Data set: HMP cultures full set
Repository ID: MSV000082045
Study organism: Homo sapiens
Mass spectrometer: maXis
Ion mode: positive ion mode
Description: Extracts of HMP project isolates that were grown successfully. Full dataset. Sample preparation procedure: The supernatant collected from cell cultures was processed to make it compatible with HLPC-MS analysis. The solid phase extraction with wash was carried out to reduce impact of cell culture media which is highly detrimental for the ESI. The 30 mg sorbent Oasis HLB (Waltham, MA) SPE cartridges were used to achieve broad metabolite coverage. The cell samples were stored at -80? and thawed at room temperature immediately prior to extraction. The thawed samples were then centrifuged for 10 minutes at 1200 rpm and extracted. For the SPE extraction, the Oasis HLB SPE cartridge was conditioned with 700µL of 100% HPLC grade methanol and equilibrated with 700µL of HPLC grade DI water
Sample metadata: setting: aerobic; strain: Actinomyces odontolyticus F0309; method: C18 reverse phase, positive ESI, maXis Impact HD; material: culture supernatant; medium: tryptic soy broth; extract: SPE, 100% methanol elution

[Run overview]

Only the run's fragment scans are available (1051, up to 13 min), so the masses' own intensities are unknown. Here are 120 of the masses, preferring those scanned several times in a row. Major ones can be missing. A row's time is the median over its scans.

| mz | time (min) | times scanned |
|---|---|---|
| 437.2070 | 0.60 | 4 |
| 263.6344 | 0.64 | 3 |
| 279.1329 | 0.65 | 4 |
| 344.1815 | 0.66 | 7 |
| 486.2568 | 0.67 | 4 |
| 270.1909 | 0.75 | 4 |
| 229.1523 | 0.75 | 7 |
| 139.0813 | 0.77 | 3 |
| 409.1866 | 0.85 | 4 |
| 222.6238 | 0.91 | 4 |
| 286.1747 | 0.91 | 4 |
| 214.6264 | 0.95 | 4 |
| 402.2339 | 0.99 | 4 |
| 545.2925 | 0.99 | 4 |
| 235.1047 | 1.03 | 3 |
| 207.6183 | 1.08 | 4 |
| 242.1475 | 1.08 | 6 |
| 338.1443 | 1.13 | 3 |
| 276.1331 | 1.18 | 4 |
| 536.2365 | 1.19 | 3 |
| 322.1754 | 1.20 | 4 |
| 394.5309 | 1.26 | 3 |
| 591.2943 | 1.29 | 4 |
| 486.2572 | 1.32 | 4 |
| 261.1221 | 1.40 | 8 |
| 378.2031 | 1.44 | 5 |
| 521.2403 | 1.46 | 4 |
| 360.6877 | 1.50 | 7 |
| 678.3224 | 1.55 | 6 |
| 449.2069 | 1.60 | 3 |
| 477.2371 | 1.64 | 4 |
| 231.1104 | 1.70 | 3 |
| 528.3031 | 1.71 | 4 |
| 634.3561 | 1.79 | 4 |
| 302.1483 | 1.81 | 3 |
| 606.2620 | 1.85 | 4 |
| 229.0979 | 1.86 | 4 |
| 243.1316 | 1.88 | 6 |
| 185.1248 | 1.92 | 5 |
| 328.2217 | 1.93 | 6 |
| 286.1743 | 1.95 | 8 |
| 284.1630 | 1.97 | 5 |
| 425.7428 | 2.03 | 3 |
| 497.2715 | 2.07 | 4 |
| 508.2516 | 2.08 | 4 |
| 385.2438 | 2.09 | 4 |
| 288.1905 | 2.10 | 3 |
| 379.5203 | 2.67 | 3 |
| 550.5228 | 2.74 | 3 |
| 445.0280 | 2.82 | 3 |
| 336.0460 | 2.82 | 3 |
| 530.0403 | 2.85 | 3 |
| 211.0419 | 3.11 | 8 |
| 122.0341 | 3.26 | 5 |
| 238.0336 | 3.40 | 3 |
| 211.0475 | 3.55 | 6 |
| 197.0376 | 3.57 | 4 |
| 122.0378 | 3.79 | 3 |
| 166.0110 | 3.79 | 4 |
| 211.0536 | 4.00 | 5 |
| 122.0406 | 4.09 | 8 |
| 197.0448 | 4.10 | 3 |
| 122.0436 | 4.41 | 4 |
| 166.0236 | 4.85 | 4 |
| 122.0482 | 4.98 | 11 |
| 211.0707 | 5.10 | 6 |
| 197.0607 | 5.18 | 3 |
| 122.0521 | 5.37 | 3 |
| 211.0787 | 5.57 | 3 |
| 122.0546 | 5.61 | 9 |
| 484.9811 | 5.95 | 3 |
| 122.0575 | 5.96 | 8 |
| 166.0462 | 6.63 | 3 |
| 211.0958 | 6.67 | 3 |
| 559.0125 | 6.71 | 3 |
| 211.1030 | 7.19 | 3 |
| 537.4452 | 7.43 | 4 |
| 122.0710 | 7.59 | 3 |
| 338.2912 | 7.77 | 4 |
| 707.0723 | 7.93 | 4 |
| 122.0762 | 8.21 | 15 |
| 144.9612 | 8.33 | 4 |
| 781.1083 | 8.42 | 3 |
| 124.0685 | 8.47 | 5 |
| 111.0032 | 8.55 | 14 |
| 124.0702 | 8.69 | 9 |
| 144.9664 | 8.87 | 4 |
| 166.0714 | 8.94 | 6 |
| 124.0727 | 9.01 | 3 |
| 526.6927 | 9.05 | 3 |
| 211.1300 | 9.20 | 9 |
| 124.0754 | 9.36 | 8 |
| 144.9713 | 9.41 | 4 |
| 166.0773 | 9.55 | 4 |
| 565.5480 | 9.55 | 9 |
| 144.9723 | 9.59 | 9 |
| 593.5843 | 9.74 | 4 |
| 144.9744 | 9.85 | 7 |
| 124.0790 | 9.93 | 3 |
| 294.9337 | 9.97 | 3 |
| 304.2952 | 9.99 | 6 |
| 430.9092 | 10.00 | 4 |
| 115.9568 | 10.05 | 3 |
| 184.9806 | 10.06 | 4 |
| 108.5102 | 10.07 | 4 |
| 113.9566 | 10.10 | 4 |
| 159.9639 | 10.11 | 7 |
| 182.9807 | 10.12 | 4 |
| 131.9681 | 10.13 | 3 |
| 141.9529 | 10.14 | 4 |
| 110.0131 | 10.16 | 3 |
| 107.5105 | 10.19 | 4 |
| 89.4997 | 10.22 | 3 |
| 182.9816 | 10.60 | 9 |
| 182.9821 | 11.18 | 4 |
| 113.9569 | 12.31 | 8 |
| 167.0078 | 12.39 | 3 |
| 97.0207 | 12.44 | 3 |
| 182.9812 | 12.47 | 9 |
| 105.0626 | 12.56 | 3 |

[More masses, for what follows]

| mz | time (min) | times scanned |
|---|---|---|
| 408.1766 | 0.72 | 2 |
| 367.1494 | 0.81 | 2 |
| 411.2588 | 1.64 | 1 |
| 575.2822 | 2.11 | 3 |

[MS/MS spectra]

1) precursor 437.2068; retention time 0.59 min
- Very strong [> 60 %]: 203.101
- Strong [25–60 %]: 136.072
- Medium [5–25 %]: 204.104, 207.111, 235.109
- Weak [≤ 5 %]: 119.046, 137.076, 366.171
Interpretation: Likely formula C20H28N4O7 ([M+H]+, ion C20H29N4O7+). Class: Polypeptides.
Annotated peaks: 136.072: C3H10N3O3+ | 203.101: C8H15N2O4+ | 207.111: C11H15N2O2+ | 235.109: C12H15N2O3+
Chance of each structure for C20H28N4O7 [M+H]+: CC(N)C(=O)NC(Cc1ccc(O)cc1)C(=O)N1CCCC1C(=O)NC(CO)C(=O)O (in silico) 0.21 | something else 0.79

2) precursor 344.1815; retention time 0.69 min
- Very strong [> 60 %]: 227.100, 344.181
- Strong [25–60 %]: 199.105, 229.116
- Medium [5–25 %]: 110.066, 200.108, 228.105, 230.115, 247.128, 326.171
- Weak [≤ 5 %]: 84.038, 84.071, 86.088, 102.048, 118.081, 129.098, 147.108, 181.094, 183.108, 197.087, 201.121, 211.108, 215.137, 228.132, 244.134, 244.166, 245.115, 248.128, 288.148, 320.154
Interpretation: Likely formula C15H25N3O6 ([M+H]+, ion C15H26N3O6+).
Annotated peaks: 227.100: C10H15N2O4+ | 229.116: C10H17N2O4+ | 244.166: C11H22N3O3+ | 247.128: C10H19N2O5+ (loss of C5H7NO) | 326.171: C15H24N3O5+ (loss of H2O) | 344.181: C15H26N3O6+ precursor
Chance of each structure for C15H25N3O6 [M+H]+: Pro-Glu-Val, CC(C)C(NC(=O)C(CCC(=O)O)NC(=O)C1CCCN1)C(=O)O 0.10 | something else 0.90

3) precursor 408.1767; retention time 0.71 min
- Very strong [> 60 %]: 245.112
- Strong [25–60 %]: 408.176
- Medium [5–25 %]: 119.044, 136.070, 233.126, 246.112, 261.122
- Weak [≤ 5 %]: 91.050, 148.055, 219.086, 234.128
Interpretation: [M+H]+ of C19H25N3O7; probably Tyr-Pro-Glu, NC(Cc1ccc(O)cc1)C(=O)N1CCCC1C(=O)NC(CCC(=O)O)C(=O)O or a near isomer. Class: Polypeptides.
Annotated peaks: 119.044: C3H7N2O3+ | 136.070: C3H10N3O3+ | 233.126: C13H17N2O2+ | 245.112: C10H17N2O5+ | 261.122: C14H17N2O3+ | 408.176: C19H26N3O7+ precursor

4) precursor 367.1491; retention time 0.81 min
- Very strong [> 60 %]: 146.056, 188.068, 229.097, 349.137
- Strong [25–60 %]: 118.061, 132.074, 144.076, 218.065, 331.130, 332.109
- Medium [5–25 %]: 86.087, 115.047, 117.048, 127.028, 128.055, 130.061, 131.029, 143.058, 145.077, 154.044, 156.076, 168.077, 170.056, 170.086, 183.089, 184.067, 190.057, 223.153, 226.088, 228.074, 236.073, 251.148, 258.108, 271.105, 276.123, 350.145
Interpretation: [M+H]+ of C17H22N2O7; probably 1-beta-D-Glucopyranosyl-L-tryptophan, NC(Cc1cn(C2OC(CO)C(O)C(O)C2O)c2ccccc12)C(=O)O or a near isomer.
Annotated peaks: 168.077: C9H12O3+• | 170.056: C8H10O4+• | 218.065: C8H12NO6+ | 229.097: C13H13N2O2+ | 258.108: C12H18O6+• | 271.105: C15H15N2O3+ | 276.123: C15H18NO4+ (loss of C2H5NO3) | 331.130: C17H19N2O5+ (loss of 2 H2O) | 349.137: C17H21N2O6+ (loss of H2O)

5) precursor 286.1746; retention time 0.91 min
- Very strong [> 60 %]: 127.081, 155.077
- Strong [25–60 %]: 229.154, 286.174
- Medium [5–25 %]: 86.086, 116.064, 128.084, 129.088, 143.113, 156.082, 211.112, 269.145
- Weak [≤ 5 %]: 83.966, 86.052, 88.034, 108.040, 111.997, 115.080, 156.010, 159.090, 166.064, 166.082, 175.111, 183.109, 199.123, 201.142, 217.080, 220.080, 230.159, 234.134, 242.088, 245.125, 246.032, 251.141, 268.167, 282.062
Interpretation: Likely formula C13H23N3O4 ([M+H]+, ion C13H24N3O4+). Much of the strong signal is not assigned to this ion.

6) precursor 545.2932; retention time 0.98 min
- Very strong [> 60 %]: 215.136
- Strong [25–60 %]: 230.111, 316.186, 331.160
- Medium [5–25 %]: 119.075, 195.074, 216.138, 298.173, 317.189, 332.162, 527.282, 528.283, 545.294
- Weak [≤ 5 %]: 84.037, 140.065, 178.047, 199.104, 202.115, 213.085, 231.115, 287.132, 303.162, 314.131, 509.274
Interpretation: Likely formula C23H40N6O9 ([M+H]+, ion C23H41N6O9+). Class: Carboxylic acids and derivatives.
Annotated peaks: 230.111: C7H14N6O3+• | 316.186: C14H26N3O5+ | 331.160: C13H23N4O6+ | 527.282: C23H39N6O8+ (loss of H2O) | 545.294: C23H41N6O9+ precursor
Chance of each structure for C23H40N6O9 [M+H]+: CC(C)C(NC(=O)C1CCCN1C(=O)C(NC(=O)C(CCC(N)=O)NC(=O)C(N)C(C)O)C(C)O)C(=O)O (in silico) 0.22 | something else 0.78

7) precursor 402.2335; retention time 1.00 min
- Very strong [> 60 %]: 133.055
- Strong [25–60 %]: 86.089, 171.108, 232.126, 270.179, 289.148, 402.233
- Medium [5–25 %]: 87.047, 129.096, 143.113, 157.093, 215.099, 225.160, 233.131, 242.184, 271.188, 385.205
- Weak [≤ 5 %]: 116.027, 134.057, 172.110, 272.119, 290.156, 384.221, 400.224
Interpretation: Likely formula C17H31N5O6 ([M+H]+, ion C17H32N5O6+).

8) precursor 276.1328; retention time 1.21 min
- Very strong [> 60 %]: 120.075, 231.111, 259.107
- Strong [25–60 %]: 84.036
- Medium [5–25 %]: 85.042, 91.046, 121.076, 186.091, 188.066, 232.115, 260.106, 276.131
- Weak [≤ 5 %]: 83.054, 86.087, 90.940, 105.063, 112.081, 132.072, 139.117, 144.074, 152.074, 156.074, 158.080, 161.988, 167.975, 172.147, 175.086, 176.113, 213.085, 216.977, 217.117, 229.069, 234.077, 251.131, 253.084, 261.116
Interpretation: Likely formula C14H17N3O3 ([M+H]+, ion C14H18N3O3+). This scan alone may not settle the call.
Annotated peaks: 186.091: C12H12NO+ (loss of C2H6N2O2) | 231.111: C13H15N2O2+ (loss of CH3NO) | 259.107: C14H15N2O3+ (loss of NH3) | 276.131: C14H18N3O3+ precursor

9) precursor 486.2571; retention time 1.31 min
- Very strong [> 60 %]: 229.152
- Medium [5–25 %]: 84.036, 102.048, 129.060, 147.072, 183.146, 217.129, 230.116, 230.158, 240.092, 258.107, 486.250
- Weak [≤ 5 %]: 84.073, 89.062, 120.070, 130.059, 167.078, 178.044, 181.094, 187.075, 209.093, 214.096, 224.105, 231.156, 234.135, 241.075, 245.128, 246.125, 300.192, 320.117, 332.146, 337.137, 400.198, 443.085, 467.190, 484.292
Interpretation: Likely formula C21H35N5O8 ([M+H]+, ion C21H36N5O8+).
Annotated peaks: 217.129: C8H17N4O3+ | 230.116: C14H16NO2+ | 240.092: C5H14N5O6+ | 258.107: C10H16N3O5+ | 486.250: C21H36N5O8+ precursor
Chance of each structure for C21H35N5O8 [M+H]+: CCC(C)C(NC(=O)C1CCCN1C(=O)C(CCC(N)=O)NC(=O)C(N)CCC(=O)O)C(=O)O (in silico) 0.06 | CC(C)CC(NC(=O)C1CCCN1C(=O)C(CCC(N)=O)NC(=O)C(N)CCC(=O)O)C(=O)O (in silico) 0.05 | something else 0.89

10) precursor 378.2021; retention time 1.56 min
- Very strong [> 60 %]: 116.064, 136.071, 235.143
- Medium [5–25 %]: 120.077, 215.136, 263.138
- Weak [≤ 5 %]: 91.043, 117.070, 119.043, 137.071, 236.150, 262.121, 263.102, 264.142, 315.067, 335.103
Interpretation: Likely formula C19H27N3O5 ([M+H]+, ion C19H28N3O5+). Class: Carboxylic acids and derivatives.
Annotated peaks: 120.077: C3H10N3O2+ | 136.071: C3H10N3O3+ | 137.071: C7H9N2O+ | 235.143: C13H19N2O2+ | 236.150: C10H22NO5+ | 263.138: C14H19N2O3+
Chance of each structure for C19H27N3O5 [M+H]+: Tyr-Val-Pro, CC(C)C(NC(=O)C(N)Cc1ccc(O)cc1)C(=O)N1CCCC1C(=O)O 0.15 | Val-Tyr-Pro, CC(C)C(N)C(=O)NC(Cc1ccc(O)cc1)C(=O)N1CCCC1C(=O)O 0.07 | something else 0.78

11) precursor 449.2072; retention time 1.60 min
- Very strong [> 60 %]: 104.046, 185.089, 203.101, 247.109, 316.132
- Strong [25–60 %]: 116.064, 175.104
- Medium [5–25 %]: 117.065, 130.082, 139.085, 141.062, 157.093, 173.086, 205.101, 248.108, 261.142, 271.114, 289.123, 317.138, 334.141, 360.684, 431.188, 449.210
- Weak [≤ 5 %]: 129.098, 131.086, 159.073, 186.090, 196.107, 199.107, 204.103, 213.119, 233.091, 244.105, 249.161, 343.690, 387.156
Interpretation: [M+H]+ of C18H32N4O7S; a weak lead is CSCCC(NC(=O)C(NC(=O)C(N)C(C)O)C(C)O)C(=O)N1CCCC1C(=O)O or something close to it. Class: Carboxylic acids and derivatives.
Annotated peaks: 117.065: C4H9N2O2+ | 203.101: C8H15N2O4+ | 233.091: C12H13N2O3+ | 247.109: C10H19N2O3S+ | 261.142: C15H21N2S+ | 316.132: C13H22N3O4S+ | 317.138: C10H25N2O7S+ | 449.210: C18H33N4O7S+ precursor

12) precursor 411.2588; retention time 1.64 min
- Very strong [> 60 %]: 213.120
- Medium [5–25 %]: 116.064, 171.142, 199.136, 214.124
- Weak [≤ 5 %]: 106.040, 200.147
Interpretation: [M+H]+ of C20H34N4O5; a weak lead is CC(C)C(N)C(=O)NC(C(=O)N1CCCC1C(=O)N1CCCC1C(=O)O)C(C)C or something close to it. Class: Polypeptides. This scan alone may not settle the call.
Annotated peaks: 213.120: C5H17N4O5+

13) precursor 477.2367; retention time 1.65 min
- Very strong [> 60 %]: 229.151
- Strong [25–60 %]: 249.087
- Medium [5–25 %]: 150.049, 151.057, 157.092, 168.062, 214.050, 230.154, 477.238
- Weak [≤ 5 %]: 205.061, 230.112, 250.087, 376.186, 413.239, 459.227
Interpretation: Likely formula C20H36N4O7S ([M+H]+, ion C20H37N4O7S+).

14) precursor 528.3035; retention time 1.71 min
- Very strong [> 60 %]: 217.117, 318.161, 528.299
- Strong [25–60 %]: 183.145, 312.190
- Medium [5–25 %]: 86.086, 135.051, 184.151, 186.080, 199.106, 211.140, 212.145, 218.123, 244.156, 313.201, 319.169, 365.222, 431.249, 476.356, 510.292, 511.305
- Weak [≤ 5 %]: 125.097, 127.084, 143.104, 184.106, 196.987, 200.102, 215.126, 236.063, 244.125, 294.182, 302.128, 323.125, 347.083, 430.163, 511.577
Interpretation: Likely formula C24H41N5O8 ([M+H]+, ion C24H42N5O8+). Class: Polypeptides.
Annotated peaks: 199.106: C9H15N2O3+ | 200.102: C8H14N3O3+ | 211.140: C6H19N4O4+ | 215.126: C11H19O4+ | 217.117: C9H17N2O4+ | 244.125: C5H18N5O6+ | 302.128: C7H20N5O8+ | 312.190: C15H26N3O4+ | 313.201: C17H29O5+ | 318.161: C8H24N5O8+ | 323.125: C15H19N2O6+ | 365.222: C23H29N2O2+ | 431.249: C19H35N4O7+ (loss of C5H7NO) | 510.292: C24H40N5O7+ (loss of H2O) | 528.299: C24H42N5O8+ precursor
Chance of each structure for C24H41N5O8 [M+H]+: CCC(C)C(NC(=O)C1CCCN1)C(=O)NC(C(=O)N1CCCC1C(=O)NC(C(=O)O)C(C)O)C(C)O (in silico) 0.08 | CC(C)CC(NC(=O)C1CCCN1)C(=O)NC(C(=O)N1CCCC1C(=O)NC(C(=O)O)C(C)O)C(C)O (in silico) 0.05 | something else 0.87

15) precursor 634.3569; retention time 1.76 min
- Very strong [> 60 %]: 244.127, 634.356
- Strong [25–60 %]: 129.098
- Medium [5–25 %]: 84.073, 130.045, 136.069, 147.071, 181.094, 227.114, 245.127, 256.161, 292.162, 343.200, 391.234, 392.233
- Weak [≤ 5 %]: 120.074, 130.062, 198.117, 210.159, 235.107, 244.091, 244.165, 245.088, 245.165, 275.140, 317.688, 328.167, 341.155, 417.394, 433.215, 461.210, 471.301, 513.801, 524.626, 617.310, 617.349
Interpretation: Likely formula C30H47N7O8 ([M+H]+, ion C30H48N7O8+). Class: Carboxylic acids and derivatives.
Annotated peaks: 227.114: C9H15N4O3+ | 244.091: C9H14N3O5+ | 245.127: C14H17N2O2+ | 245.165: C15H21N2O+ | 256.161: C7H22N5O5+ | 275.140: C15H19N2O3+ | 292.162: C10H22N5O5+ | 343.200: C20H27N2O3+ | 392.233: C24H30N3O2+ | 634.356: C30H48N7O8+ precursor
Chance of each structure for C30H47N7O8 [M+H]+: CC(C)C(NC(=O)C(CCCCN)NC(=O)C(N)Cc1ccc(O)cc1)C(=O)N1CCCC1C(=O)NC(CCC(N)=O)C(=O)O (in silico) 0.21 | CC(C)C(NC(=O)C(Cc1ccc(O)cc1)NC(=O)C(N)CCCCN)C(=O)N1CCCC1C(=O)NC(CCC(N)=O)C(=O)O (in silico) 0.04 | something else 0.75

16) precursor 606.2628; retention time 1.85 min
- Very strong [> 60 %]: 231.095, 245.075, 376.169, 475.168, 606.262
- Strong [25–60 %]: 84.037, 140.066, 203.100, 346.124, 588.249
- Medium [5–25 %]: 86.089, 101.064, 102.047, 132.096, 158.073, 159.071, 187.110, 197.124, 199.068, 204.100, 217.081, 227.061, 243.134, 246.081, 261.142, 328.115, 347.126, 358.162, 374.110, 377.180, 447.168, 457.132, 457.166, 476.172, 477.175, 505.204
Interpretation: Likely formula C24H39N5O13 ([M+H]+, ion C24H40N5O13+).
Annotated peaks: 102.047: C8H6+• | 187.110: C13H15O+ | 197.124: C5H17N4O4+ | 217.081: C8H13N2O5+ | 243.134: C11H19N2O4+ | 245.075: C9H13N2O6+ | 346.124: C13H20N3O8+ | 358.162: C15H24N3O7+ | 457.132: C20H25O12+ | 505.204: C21H33N2O12+ | 588.249: C24H38N5O12+ (loss of H2O) | 606.262: C24H40N5O13+ precursor

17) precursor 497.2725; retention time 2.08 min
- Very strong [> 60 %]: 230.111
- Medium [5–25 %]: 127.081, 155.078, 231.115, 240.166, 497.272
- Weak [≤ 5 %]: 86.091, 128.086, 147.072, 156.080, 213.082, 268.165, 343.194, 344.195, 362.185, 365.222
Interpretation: [M+H]+ of C22H36N6O7; a weak lead is CCC(C)C(NC(=O)C1CCCN1C(=O)CN)C(=O)N1CCCC1C(=O)NC(CC(N)=O)C(=O)O or something close to it. Class: Polypeptides.
Annotated peaks: 240.166: C7H22N5O4+ | 268.165: C13H22N3O3+ | 497.272: C22H37N6O7+ precursor

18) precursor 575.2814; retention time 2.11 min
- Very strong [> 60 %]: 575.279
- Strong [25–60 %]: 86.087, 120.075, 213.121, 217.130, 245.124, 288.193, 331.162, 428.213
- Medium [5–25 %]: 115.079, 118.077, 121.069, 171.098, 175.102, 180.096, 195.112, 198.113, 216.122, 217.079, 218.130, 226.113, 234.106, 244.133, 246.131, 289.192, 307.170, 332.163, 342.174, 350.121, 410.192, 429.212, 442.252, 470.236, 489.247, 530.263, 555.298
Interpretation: [M+H]+ of C27H38N6O8; a weak lead is NC(=O)CCC(NC(=O)C1CCCN1C(=O)C1CCCN1C(=O)C(N)Cc1ccccc1)C(=O)NC(CO)C(=O)O or something close to it. Class: Polypeptides. This scan alone may not settle the call.
Annotated peaks: 118.077: C9H10+• | 195.112: C10H15N2O2+ | 198.113: C10H16NO3+ | 213.121: C8H15N5O2+• | 217.079: C6H11N5O4+• | 217.130: C8H17N4O3+ | 226.113: C5H16N5O5+ | 244.133: C15H18NO2+ | 245.124: C9H17N4O4+ | 350.121: C17H20NO7+ | 429.212: C22H29N4O5+ | 442.252: C21H36N3O7+ | 489.247: C23H33N6O6+ (loss of C4H6O2) | 530.263: C26H36N5O7+ (loss of CH3NO) | 575.279: C27H39N6O8+ precursor

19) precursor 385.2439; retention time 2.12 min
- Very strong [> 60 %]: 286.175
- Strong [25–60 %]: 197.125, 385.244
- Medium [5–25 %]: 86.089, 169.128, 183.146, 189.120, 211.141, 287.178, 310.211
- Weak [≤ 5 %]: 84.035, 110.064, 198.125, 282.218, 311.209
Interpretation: Likely formula C18H32N4O5 ([M+H]+, ion C18H33N4O5+). Class: Polypeptides.
Annotated peaks: 197.125: C5H17N4O4+ | 286.175: C13H24N3O4+ (loss of C5H9NO) | 310.211: C16H28N3O3+ (loss of C2H5NO2) | 385.244: C18H33N4O5+ precursor
Chance of each structure for C18H32N4O5 [M+H]+: CC(C)CC(NC(=O)C1CCCN1C(=O)C(N)C(C)C)C(=O)NCC(=O)O (in silico) 0.07 | CCC(C)C(NC(=O)C1CCCN1C(=O)C(N)C(C)C)C(=O)NCC(=O)O (in silico) 0.04 | something else 0.89

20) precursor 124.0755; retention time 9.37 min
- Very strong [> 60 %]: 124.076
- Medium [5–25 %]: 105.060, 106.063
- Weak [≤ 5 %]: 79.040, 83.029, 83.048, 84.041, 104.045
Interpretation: Likely formula C7H9NO ([M+H]+, ion C7H10NO+).

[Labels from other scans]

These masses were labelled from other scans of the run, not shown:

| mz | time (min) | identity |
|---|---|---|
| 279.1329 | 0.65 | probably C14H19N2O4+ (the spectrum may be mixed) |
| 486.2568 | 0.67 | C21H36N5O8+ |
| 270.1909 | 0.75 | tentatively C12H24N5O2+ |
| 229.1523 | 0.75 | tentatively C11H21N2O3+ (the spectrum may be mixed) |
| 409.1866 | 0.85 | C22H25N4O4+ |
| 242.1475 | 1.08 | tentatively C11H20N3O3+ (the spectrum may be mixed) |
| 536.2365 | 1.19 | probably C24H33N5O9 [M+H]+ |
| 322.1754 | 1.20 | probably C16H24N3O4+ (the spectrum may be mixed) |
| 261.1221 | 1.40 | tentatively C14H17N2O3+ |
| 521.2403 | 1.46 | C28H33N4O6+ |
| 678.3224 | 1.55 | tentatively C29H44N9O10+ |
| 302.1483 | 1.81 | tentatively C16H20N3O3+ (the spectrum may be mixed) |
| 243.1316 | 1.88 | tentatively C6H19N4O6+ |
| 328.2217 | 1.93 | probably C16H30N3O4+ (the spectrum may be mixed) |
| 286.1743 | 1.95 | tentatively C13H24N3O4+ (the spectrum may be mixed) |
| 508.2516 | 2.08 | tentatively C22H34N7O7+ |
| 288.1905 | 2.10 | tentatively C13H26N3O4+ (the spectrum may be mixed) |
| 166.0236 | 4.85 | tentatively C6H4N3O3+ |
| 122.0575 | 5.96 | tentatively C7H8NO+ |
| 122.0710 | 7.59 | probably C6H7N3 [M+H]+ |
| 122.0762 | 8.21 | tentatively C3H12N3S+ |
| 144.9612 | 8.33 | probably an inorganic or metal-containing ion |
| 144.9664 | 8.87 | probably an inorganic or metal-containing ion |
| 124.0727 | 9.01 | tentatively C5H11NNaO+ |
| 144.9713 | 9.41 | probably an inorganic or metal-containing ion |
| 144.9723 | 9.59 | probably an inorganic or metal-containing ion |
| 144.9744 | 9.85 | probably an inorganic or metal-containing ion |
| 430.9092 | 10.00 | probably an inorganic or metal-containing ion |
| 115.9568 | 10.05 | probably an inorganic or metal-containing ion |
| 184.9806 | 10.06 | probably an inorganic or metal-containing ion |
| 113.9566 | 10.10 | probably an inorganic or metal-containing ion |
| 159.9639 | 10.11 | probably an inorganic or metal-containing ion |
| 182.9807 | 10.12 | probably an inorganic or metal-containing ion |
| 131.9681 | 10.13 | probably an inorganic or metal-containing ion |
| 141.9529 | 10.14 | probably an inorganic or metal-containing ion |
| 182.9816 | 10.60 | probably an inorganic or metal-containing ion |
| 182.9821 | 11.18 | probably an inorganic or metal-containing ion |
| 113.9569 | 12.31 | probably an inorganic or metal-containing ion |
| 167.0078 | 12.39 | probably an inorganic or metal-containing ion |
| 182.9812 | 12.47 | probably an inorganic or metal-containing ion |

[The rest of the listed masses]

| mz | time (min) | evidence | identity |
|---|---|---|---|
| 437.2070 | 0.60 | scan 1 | probably C20H28N4O7 [M+H]+ |
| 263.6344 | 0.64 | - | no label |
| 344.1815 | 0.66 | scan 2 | probably C15H25N3O6 [M+H]+ |
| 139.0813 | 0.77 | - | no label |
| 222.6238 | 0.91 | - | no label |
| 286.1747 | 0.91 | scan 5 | probably C13H23N3O4 [M+H]+ (the spectrum may be mixed) |
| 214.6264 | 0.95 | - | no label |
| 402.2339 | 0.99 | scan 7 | probably C17H31N5O6 [M+H]+ |
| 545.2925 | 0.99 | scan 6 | probably C23H40N6O9 [M+H]+ |
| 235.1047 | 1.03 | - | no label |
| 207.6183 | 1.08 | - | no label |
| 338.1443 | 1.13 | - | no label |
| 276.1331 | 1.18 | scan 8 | probably C14H17N3O3 [M+H]+ |
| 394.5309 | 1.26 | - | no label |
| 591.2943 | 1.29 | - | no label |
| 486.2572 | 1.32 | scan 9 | probably C21H35N5O8 [M+H]+ |
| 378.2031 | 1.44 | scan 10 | probably C19H27N3O5 [M+H]+ |
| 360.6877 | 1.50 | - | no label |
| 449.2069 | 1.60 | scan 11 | tentatively CSCCC(NC(=O)C(NC(=O)C(N)C(C)O)C(C)O)C(=O)N1CCCC1C(=O)O or an isomer, C18H32N4O7S [M+H]+ |
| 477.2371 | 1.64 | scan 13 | probably C20H36N4O7S [M+H]+ |
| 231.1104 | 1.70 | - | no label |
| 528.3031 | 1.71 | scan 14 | probably C24H41N5O8 [M+H]+ |
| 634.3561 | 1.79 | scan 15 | probably C30H47N7O8 [M+H]+ |
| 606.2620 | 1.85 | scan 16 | probably C24H39N5O13 [M+H]+ |
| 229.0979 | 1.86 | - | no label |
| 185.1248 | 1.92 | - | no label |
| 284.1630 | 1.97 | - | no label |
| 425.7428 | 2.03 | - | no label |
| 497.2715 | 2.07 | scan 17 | tentatively CCC(C)C(NC(=O)C1CCCN1C(=O)CN)C(=O)N1CCCC1C(=O)NC(CC(N)=O)C(=O)O or an isomer, C22H36N6O7 [M+H]+ |
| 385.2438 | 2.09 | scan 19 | probably C18H32N4O5 [M+H]+ |
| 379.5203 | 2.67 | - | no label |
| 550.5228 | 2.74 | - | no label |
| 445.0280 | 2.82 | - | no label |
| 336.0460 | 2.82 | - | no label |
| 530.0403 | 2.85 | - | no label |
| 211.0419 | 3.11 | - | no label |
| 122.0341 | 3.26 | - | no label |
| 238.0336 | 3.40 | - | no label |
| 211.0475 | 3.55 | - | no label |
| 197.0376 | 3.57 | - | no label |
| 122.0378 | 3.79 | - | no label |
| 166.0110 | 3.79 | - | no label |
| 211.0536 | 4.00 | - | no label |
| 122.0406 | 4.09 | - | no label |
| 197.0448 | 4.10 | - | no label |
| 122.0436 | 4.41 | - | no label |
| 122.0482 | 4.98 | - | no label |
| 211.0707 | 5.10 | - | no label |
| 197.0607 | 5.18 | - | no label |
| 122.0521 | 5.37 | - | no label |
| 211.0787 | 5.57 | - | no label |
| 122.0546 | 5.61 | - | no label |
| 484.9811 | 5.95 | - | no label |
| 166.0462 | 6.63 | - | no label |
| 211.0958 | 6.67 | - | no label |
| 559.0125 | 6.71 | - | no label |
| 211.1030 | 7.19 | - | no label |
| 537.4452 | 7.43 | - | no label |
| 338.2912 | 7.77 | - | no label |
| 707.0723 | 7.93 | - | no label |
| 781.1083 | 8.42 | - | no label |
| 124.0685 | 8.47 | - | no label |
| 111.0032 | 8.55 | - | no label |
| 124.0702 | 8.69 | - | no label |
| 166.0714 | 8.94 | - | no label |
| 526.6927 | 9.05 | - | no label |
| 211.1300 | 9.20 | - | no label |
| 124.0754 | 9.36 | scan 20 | probably C7H9NO [M+H]+ |
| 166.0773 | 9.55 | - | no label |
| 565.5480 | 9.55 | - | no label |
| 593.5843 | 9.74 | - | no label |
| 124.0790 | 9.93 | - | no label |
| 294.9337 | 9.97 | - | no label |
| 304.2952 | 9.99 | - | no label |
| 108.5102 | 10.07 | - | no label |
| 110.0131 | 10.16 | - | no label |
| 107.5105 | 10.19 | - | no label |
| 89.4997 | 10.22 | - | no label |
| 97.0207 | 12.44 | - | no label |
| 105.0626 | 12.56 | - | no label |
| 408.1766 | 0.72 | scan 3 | likely Tyr-Pro-Glu or an isomer, C19H25N3O7 [M+H]+ |
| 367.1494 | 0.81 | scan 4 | likely 1-beta-D-Glucopyranosyl-L-tryptophan or an isomer, C17H22N2O7 [M+H]+ |
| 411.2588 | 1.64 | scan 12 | tentatively CC(C)C(N)C(=O)NC(C(=O)N1CCCC1C(=O)N1CCCC1C(=O)O)C(C)C or an isomer, C20H34N4O5 [M+H]+ |
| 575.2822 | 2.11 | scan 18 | tentatively NC(=O)CCC(NC(=O)C1CCCN1C(=O)C1CCCN1C(=O)C(N)Cc1ccccc1)C(=O)NC(CO)C(=O)O or an isomer, C27H38N6O8 [M+H]+ |

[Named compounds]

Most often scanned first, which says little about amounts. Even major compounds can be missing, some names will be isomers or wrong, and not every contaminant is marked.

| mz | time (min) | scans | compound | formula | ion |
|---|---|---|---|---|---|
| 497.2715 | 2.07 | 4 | tentatively CCC(C)C(NC(=O)C1CCCN1C(=O)CN)C(=O)N1CCCC1C(=O)NC(CC(N)=O)C(=O)O or an isomer | C22H36N6O7 | [M+H]+ |
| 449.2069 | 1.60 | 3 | tentatively CSCCC(NC(=O)C(NC(=O)C(N)C(C)O)C(C)O)C(=O)N1CCCC1C(=O)O or an isomer | C18H32N4O7S | [M+H]+ |
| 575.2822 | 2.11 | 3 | tentatively NC(=O)CCC(NC(=O)C1CCCN1C(=O)C1CCCN1C(=O)C(N)Cc1ccccc1)C(=O)NC(CO)C(=O)O or an isomer | C27H38N6O8 | [M+H]+ |
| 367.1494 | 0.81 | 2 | likely 1-beta-D-Glucopyranosyl-L-tryptophan or an isomer | C17H22N2O7 | [M+H]+ |
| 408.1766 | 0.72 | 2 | likely Tyr-Pro-Glu or an isomer | C19H25N3O7 | [M+H]+ |
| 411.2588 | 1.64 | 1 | tentatively CC(C)C(N)C(=O)NC(C(=O)N1CCCC1C(=O)N1CCCC1C(=O)O)C(C)C or an isomer | C20H34N4O5 | [M+H]+ |